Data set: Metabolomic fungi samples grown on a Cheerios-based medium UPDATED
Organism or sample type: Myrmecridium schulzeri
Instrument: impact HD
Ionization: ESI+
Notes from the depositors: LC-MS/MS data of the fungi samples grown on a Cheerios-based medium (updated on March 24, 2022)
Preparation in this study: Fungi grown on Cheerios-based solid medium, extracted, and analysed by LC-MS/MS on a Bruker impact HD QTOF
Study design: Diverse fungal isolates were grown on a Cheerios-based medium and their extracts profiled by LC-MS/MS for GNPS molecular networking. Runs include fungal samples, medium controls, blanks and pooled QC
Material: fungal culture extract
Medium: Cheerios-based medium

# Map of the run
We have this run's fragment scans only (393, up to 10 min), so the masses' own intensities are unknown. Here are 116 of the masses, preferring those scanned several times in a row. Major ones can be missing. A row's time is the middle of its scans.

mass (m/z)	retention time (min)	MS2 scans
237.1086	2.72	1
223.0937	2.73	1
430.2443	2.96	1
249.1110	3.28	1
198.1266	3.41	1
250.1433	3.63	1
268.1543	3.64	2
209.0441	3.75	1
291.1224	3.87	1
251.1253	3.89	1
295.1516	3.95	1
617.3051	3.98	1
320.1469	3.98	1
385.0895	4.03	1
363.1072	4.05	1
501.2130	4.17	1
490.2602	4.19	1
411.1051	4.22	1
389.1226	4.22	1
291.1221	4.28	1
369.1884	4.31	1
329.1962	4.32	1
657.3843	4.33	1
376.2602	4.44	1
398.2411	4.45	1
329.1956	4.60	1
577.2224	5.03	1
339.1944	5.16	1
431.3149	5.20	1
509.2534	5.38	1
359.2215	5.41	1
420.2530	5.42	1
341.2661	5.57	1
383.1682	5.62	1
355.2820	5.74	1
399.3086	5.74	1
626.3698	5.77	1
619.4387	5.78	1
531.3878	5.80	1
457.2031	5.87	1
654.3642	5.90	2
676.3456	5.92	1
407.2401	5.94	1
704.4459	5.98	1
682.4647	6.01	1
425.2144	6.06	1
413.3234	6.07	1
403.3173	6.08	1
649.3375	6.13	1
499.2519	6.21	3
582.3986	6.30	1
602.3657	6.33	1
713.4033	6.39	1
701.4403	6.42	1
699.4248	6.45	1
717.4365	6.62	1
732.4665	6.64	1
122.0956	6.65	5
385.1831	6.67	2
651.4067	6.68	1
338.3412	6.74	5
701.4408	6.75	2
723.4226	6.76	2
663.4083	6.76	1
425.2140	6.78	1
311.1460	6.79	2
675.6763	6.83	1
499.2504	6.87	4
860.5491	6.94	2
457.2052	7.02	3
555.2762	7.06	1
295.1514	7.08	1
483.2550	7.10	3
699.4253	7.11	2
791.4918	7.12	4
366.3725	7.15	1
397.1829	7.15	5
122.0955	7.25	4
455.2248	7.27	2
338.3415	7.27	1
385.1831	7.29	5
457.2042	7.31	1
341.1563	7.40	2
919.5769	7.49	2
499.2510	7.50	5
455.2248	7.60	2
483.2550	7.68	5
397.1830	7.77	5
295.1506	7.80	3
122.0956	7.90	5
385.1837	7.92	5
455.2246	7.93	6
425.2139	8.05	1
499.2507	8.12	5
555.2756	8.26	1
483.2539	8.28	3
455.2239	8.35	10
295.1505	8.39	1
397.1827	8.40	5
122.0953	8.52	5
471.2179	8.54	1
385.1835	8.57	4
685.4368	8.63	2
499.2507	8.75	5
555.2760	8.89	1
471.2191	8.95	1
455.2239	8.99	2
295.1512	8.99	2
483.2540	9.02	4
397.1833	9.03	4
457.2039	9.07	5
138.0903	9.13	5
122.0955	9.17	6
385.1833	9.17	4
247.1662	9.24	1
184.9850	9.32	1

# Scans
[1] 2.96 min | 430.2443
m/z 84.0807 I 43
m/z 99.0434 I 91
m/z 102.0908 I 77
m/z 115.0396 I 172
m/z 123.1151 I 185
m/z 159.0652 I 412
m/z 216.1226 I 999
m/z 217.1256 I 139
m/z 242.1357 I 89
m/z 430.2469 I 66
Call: [M+H]+ of C21H35NO8, probably COC(=O)CCC(=O)OCCN1C(C)(C)CC(OC(=O)CCC(=O)OC)CC1(C)C. (p = 0.78). Likely class: Carboxylic acids and derivatives.
Peaks: m/z 84.0807 C5H10N+ tetrahydropyridinium (piperidine type); m/z 99.0434 C5H7O2+; m/z 102.0908 C5H12NO+; m/z 115.0396 C5H7O3+ from *C(=O)CCC(=O)OC; m/z 159.0652 C7H11O4+ from *CCOC(=O)CCC(=O)OC; m/z 216.1226 C10H18NO4+; m/z 430.2469 precursor
Chance of each structure for C21H35NO8 [M+H]+: COC(=O)CCC(=O)OCCN1C(C)(C)CC(OC(=O)CCC(=O)OC)CC1(C)C: 78%; none of these: 22%

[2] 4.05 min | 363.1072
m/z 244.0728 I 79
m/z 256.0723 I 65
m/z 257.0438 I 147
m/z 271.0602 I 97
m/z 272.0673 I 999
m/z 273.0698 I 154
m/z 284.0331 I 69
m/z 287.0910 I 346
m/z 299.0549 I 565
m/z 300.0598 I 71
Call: [M+H]+ of methyl asterrate (C18H18O8); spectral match. COC(=O)c1cc(O)cc(OC)c1Oc1cc(C)cc(O)c1C(=O)OC. Belongs to Benzenoids > Benzene and substituted derivatives.
Peaks: m/z 257.0438 C14H9O5+; m/z 271.0602 C15H11O5+; m/z 272.0673 C15H12O5+•; m/z 287.0910 C16H15O5+; m/z 299.0549 C16H11O6+

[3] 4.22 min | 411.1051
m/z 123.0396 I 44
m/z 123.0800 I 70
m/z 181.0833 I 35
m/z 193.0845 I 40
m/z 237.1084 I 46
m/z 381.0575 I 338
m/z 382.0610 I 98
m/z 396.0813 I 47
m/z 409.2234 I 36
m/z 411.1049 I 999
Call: Tentatively 3-O-methylfunicone, CC=Cc1occ(C(=O)c2c(OC)cc(OC)cc2C(=O)OC)c(=O)c1OC (C20H20O8, [M+Na]+). (p = 0.55).
Peaks: m/z 381.0575 C18H14NaO8+; m/z 396.0813 C19H17NaO8+•; m/z 411.1049 precursor
Chance of each structure for C20H20O8 [M+Na]+: 3-O-methylfunicone, CC=Cc1occ(C(=O)c2c(OC)cc(OC)cc2C(=O)OC)c(=O)c1OC: 55%; COc1ccc(-c2oc3c(OC)c(OC)cc(OC)c3c(=O)c2O)cc1OC: 6%; none of these: 39%

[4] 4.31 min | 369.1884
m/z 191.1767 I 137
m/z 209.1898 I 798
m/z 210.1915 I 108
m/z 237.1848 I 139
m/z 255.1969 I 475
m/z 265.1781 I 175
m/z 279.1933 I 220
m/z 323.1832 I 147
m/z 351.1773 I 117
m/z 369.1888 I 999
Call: [M+Na]+ of C17H30O7; a weak lead is 3-Hydroxytetradecane-1,3,4-tricarboxylate, CCCCCCCCCCC(C(=O)O)C(O)(CCC(=O)O)C(=O)O or something close to it. (p = 0.57).
Peaks: m/z 209.1898 C14H25O+; m/z 237.1848 C15H25O2+; m/z 255.1969 C15H27O3+; m/z 323.1832 C16H28NaO5+; m/z 351.1773 C17H28NaO6+; m/z 369.1888 precursor
Chance of each structure for C17H30O7 [M+Na]+: 3-Hydroxytetradecane-1,3,4-tricarboxylate, CCCCCCCCCCC(C(=O)O)C(O)(CCC(=O)O)C(=O)O: 37%; 2-hydroxytetradecane-1,2,3-tricarboxylic acid, CCCCCCCCCCCC(C(=O)O)C(O)(CC(=O)O)C(=O)O: 12%; none of these: 51%

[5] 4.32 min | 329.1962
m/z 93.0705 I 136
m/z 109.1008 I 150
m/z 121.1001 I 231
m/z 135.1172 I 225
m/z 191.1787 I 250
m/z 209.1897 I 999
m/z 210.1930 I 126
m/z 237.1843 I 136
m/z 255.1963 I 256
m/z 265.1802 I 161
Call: Elutes with scan 4, and together they fit one molecule, C17H30O7, as [M+Na]+ there and [M+H-H2O]+ here. Without that clue: Formula C17H28O6, ion [M+H]+. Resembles 2-[(1S)-1-carboxyundecyl]-5-oxotetrahydrofuran-2-carboxylic acid (CCCCCCCCCCC(C(=O)O)C1(C(=O)O)CCC(=O)O1) but not peak for peak; possibly an isomer. Chain, branch and double-bond positions are not determined. (Carboxylic acids and derivatives).
Peaks: m/z 93.0705 C7H9+; m/z 109.1008 C8H13+; m/z 121.1001 C9H13+; m/z 135.1172 C10H15+; m/z 191.1787 C14H23+; m/z 209.1897 C14H25O+; m/z 237.1843 C15H25O2+; m/z 255.1963 C15H27O3+; m/z 265.1802 C16H25O3+

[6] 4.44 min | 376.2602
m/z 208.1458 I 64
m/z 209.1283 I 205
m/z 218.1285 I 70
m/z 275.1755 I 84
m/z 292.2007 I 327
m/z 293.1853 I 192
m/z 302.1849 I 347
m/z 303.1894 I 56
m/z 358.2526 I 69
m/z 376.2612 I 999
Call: Tentatively CC(C)(C)C(=O)Nc1cc(NC(=O)C(C)(C)C)cc(NC(=O)C(C)(C)C)c1 (C21H33N3O3, [M+H]+). (p = 0.67). Likely class: Benzene and substituted derivatives.
Peaks: m/z 208.1458 C13H20O2+•; m/z 209.1283 C11H17N2O2+; m/z 218.1285 C12H16N3O+; m/z 275.1755 C16H23N2O2+; m/z 292.2007 C16H26N3O2+; m/z 293.1853 C16H25N2O3+; m/z 302.1849 C17H24N3O2+; m/z 376.2612 precursor
Chance of each structure for C21H33N3O3 [M+H]+: CC(C)(C)C(=O)Nc1cc(NC(=O)C(C)(C)C)cc(NC(=O)C(C)(C)C)c1: 67%; none of these: 33%

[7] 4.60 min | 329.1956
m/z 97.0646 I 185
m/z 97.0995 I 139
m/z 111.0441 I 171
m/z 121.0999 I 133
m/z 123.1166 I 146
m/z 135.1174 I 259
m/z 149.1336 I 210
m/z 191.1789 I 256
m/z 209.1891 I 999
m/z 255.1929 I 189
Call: [M+H]+ of C17H28O6: CCCCCCCCCCC(C(=O)O)C1(C(=O)O)CCC(=O)O1, or an isomer much like it. (p = 0.90).
Peaks: m/z 97.0646 C6H9O+; m/z 111.0441 C6H7O2+; m/z 121.0999 C9H13+; m/z 123.1166 C9H15+; m/z 135.1174 C10H15+; m/z 191.1789 C14H23+; m/z 209.1891 C14H25O+

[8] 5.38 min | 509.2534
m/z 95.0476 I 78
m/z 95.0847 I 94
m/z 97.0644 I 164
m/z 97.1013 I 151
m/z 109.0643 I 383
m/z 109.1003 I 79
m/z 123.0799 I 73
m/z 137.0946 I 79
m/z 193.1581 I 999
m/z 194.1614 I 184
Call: Tentatively Phenylpyropene B, CC(=O)OCC1(C)C(OC(C)=O)CCC2(C)C3Cc4c(cc(-c5ccccc5)oc4=O)OC3(C)CCC12 (C30H36O7, [M+H]+). A better scan would help confirm this. (p = 0.65).
Peaks: m/z 95.0847 C7H11+; m/z 97.0644 C6H9O+; m/z 97.1013 C7H13+; m/z 109.0643 C7H9O+; m/z 109.1003 C8H13+; m/z 137.0946 C9H13O+; m/z 193.1581 C13H21O+
Chance of each structure for C30H36O7 [M+H]+: Phenylpyropene B, CC(=O)OCC1(C)C(OC(C)=O)CCC2(C)C3Cc4c(cc(-c5ccccc5)oc4=O)OC3(C)CCC12: 65%; none of these: 35%

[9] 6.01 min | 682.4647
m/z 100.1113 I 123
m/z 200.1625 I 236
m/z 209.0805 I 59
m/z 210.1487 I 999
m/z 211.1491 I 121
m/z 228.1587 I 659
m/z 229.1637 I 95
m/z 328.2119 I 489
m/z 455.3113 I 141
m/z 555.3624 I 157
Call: Formula C36H63N3O9, ion [M+H]+. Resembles Enniatin A (CCC(C)C1C(=O)OC(C(C)C)C(=O)N(C)C(C(C)CC)C(=O)OC(C(C)C)C(=O)N(C)C(C(C)CC)C(=O)OC(C(C)C)C(=O)N1C) but not peak for peak; possibly an isomer.
Peaks: m/z 100.1113 C6H14N+; m/z 210.1487 C12H20NO2+; m/z 228.1587 C12H22NO3+; m/z 328.2119 C17H30NO5+; m/z 455.3113 C24H43N2O6+; m/z 555.3624 C29H51N2O8+

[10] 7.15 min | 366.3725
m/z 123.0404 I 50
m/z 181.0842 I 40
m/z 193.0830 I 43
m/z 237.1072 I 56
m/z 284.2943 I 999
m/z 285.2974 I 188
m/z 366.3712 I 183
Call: [M+H]+ of C24H47NO; a weak lead is N-cyclohexyloctadecanamide, CCCCCCCCCCCCCCCCCC(=O)NC1CCCCC1 or something close to it. A better scan would help confirm this. (p = 0.68).
Peaks: m/z 284.2943 C18H38NO+; m/z 366.3712 precursor

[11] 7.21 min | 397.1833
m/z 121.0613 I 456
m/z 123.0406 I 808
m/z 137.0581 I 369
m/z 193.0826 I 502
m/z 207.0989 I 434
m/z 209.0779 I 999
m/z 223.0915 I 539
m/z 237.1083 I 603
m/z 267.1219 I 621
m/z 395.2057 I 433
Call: Likely formula C18H30O8 ([M+Na]+, ion C18H30NaO8+). (p = 0.90).
Peaks: m/z 121.0613 C6H10NaO+; m/z 207.0989 C10H16NaO3+

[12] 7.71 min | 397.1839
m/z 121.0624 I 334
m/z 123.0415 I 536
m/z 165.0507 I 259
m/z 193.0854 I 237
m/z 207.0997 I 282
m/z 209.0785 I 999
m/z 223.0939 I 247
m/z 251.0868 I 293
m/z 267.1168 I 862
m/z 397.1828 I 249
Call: Likely formula C18H30O8 ([M+Na]+, ion C18H30NaO8+). A better scan would help confirm this. (p = 0.84).
Peaks: m/z 121.0624 C6H10NaO+; m/z 165.0507 C7H10NaO3+; m/z 251.0868 C11H16NaO5+; m/z 397.1828 precursor

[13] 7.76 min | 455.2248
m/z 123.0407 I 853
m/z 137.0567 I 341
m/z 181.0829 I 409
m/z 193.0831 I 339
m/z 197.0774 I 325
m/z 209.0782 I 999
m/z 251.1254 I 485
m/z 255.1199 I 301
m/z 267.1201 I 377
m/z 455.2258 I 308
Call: Likely formula C21H36O9 ([M+Na]+, ion C21H36NaO9+). A better scan would help confirm this. (p = 0.76)

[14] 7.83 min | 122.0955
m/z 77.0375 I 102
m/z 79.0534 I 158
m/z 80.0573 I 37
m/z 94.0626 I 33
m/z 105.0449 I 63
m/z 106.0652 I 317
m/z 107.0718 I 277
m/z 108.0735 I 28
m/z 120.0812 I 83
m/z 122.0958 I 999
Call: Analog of 3,5-Dimethylpyridine (Cc1cncc(C)c1); mass difference +14.0157, +CH2. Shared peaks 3, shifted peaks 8. So [M+H]+ of C8H11N. Most simply one more CH2 (methylated form or homolog), position undetermined. Treat the relationship as a lead only.
Peaks: m/z 77.0375 C6H5+; m/z 79.0534 C6H7+; m/z 106.0652 C7H8N+; m/z 107.0718 C7H9N+•; m/z 122.0958 precursor

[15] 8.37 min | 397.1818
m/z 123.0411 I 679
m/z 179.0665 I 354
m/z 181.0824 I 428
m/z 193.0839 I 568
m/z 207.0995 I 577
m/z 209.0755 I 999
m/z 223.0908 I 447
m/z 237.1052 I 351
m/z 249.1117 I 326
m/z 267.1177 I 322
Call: Likely formula C18H30O8 ([M+Na]+, ion C18H30NaO8+). A better scan would help confirm this. (p = 0.84)

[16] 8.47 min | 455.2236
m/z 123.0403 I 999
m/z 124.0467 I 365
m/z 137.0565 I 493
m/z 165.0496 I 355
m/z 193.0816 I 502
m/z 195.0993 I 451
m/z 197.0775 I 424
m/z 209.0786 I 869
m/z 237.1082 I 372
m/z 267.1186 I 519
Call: Likely formula C21H36O9 ([M+Na]+, ion C21H36NaO9+). (p = 0.88)

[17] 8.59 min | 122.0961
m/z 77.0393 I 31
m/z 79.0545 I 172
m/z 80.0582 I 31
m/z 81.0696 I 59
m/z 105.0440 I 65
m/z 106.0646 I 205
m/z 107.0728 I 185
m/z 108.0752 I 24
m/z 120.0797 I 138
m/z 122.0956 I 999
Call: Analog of 3,5-Dimethylpyridine (Cc1cncc(C)c1); mass difference +14.0157, +CH2. 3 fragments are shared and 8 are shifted. Likely C8H11N, observed as [M+H]+. Likely change: one more CH2 (methylated form or homolog). The formula is firmer than the structure.
Peaks: m/z 77.0393 C6H5+; m/z 79.0545 C6H7+; m/z 81.0696 C6H9+; m/z 106.0646 C7H8N+; m/z 107.0728 C7H9N+•; m/z 122.0956 precursor

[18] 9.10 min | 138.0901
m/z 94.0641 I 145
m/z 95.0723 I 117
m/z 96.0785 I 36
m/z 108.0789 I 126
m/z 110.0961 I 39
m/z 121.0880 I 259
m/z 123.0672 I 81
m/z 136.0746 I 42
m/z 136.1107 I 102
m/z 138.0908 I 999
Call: Likely formula C8H11NO ([M+H]+, ion C8H12NO+). (p = 0.91).
Peaks: m/z 94.0641 C6H8N+; m/z 110.0961 C7H12N+; m/z 121.0880 C8H11N+•; m/z 138.0908 precursor

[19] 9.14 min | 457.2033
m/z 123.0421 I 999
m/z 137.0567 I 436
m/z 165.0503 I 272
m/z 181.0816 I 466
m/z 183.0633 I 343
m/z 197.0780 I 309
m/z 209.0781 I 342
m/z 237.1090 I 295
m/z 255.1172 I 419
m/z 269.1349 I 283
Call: Likely formula C20H34O10 ([M+Na]+, ion C20H34NaO10+). A better scan would help confirm this. (p = 0.80).
Peaks: m/z 269.1349 C12H22NaO5+

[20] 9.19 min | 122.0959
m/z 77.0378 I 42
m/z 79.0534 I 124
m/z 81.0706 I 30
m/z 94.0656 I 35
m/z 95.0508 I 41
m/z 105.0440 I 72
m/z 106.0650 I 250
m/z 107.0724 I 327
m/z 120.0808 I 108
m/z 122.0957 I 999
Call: Likely formula C8H11N ([M+H]+, ion C8H12N+). (p = 0.89).
Peaks: m/z 77.0378 C6H5+; m/z 79.0534 C6H7+; m/z 81.0706 C6H9+; m/z 94.0656 C6H8N+; m/z 106.0650 C7H8N+; m/z 107.0724 C7H9N+•; m/z 122.0957 precursor
Chance of each structure for C8H11N [M+H]+: 2,4,6-Trimethylpyridine, Cc1cc(C)nc(C)c1: 21%; 3,5-Xylidine, Cc1cc(C)cc(N)c1: 4%; 2,3-Xylidine, Cc1cccc(N)c1C: 3%; 2,4-Dimethylaniline, Cc1ccc(N)c(C)c1: 3%; none of these: 69%

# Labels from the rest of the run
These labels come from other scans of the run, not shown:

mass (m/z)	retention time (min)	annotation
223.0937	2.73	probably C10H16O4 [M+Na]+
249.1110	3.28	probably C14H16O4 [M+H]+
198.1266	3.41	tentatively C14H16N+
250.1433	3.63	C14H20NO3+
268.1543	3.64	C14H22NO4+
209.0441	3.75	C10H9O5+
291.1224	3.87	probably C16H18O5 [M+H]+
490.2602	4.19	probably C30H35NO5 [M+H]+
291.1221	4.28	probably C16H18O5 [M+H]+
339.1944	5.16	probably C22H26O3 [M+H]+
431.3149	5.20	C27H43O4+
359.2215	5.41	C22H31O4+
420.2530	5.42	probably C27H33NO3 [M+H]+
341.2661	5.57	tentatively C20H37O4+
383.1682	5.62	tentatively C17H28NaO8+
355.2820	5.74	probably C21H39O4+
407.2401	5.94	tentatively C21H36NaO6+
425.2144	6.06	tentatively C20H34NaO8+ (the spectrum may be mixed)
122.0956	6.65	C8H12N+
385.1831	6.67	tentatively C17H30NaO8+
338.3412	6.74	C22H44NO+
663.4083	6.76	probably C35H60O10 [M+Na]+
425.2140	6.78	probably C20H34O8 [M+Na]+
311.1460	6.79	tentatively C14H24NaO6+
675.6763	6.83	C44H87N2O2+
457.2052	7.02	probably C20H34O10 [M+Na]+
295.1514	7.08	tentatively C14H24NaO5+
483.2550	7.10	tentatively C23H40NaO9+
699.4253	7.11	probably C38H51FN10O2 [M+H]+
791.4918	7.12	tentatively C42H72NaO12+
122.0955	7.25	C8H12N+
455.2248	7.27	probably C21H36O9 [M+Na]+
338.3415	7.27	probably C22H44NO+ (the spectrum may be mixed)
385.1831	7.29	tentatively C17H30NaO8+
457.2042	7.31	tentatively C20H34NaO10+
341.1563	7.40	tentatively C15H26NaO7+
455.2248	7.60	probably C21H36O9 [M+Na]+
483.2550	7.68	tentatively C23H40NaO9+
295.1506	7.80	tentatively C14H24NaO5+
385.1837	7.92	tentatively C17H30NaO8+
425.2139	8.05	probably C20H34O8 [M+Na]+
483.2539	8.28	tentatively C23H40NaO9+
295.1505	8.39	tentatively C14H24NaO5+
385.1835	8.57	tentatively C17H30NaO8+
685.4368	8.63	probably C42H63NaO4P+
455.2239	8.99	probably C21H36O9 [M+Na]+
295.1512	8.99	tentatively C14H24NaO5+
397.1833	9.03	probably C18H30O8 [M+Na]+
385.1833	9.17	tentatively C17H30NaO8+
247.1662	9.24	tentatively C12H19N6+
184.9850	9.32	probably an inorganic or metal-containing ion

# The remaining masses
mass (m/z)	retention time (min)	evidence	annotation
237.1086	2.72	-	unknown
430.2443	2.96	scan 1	likely COC(=O)CCC(=O)OCCN1C(C)(C)CC(OC(=O)CCC(=O)OC)CC1(C)C, C21H35NO8 [M+H]+, usually a lab contaminant
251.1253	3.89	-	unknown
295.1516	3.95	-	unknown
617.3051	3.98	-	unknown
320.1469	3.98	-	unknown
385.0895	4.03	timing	probably [M+Na]+ of the molecule that gives 363.1072 (putatively methyl asterrate)
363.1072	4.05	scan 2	putatively methyl asterrate, C18H18O8 [M+H]+
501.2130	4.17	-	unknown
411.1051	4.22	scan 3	tentatively 3-O-methylfunicone, C20H20O8 [M+Na]+
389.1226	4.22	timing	probably [M+H]+ of the molecule that gives 411.1051 (tentatively 3-O-methylfunicone)
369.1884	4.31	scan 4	tentatively 3-Hydroxytetradecane-1,3,4-tricarboxylate or an isomer, C17H30O7 [M+Na]+
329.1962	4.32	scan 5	tentatively 2-[(1S)-1-carboxyundecyl]-5-oxotetrahydrofuran-2-carboxylic acid or an isomer, C17H28O6 [M+H]+
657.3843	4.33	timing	probably [2M+H]+ of the molecule that gives 329.1962 (C17H28O6)
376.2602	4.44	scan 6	tentatively CC(C)(C)C(=O)Nc1cc(NC(=O)C(C)(C)C)cc(NC(=O)C(C)(C)C)c1, C21H33N3O3 [M+H]+, usually a lab contaminant
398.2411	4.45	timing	probably [M+Na]+ of the molecule that gives 376.2602 (C21H33N3O3), usually a lab contaminant
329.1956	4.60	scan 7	CCCCCCCCCCC(C(=O)O)C1(C(=O)O)CCC(=O)O1 or an isomer, C17H28O6 [M+H]+
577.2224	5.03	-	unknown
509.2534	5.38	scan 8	tentatively Phenylpyropene B, C30H36O7 [M+H]+
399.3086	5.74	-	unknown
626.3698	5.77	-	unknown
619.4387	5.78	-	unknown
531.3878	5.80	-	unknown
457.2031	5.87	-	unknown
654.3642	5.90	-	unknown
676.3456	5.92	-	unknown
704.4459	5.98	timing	probably [M+Na]+ of the molecule that gives 682.4647 (tentatively Enniatin A or an isomer)
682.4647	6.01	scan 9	tentatively Enniatin A or an isomer, C36H63N3O9 [M+H]+
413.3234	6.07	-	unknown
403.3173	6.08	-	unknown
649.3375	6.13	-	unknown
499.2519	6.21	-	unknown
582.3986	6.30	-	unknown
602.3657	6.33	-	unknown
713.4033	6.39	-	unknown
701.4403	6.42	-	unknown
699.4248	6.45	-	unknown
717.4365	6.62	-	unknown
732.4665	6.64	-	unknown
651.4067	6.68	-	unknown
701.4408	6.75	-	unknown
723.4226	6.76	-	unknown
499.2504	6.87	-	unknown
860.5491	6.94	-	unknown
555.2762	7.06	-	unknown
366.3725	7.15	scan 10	tentatively N-cyclohexyloctadecanamide or an isomer, C24H47NO [M+H]+, usually a lab contaminant
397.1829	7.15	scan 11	probably C18H30O8 [M+Na]+
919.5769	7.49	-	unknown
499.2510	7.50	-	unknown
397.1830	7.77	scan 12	probably C18H30O8 [M+Na]+
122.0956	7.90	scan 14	probably C8H11N [M+H]+
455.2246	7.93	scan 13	probably C21H36O9 [M+Na]+
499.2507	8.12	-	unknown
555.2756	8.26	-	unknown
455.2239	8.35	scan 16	probably C21H36O9 [M+Na]+
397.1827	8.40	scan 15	probably C18H30O8 [M+Na]+
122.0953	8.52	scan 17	probably C8H11N [M+H]+
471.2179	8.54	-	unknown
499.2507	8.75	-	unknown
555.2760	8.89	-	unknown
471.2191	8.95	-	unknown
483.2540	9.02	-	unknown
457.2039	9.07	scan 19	probably C20H34O10 [M+Na]+
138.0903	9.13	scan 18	probably C8H11NO [M+H]+
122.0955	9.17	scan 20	probably C8H11N [M+H]+

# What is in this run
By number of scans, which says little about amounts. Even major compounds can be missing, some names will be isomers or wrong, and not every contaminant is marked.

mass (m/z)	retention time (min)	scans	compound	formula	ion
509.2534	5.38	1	tentatively Phenylpyropene B	C30H36O7	[M+H]+
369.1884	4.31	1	tentatively 3-Hydroxytetradecane-1,3,4-tricarboxylate or an isomer	C17H30O7	[M+Na]+
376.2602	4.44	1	tentatively CC(C)(C)C(=O)Nc1cc(NC(=O)C(C)(C)C)cc(NC(=O)C(C)(C)C)c1, usually a lab contaminant	C21H33N3O3	[M+H]+
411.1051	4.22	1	tentatively 3-O-methylfunicone	C20H20O8	[M+Na]+
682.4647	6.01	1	tentatively Enniatin A or an isomer	C36H63N3O9	[M+H]+
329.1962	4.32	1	tentatively 2-[(1S)-1-carboxyundecyl]-5-oxotetrahydrofuran-2-carboxylic acid or an isomer	C17H28O6	[M+H]+
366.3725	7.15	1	tentatively N-cyclohexyloctadecanamide or an isomer, usually a lab contaminant	C24H47NO	[M+H]+
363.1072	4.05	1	putatively methyl asterrate	C18H18O8	[M+H]+
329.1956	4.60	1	CCCCCCCCCCC(C(=O)O)C1(C(=O)O)CCC(=O)O1 or an isomer	C17H28O6	[M+H]+
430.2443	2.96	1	likely COC(=O)CCC(=O)OCCN1C(C)(C)CC(OC(=O)CCC(=O)OC)CC1(C)C, usually a lab contaminant	C21H35NO8	[M+H]+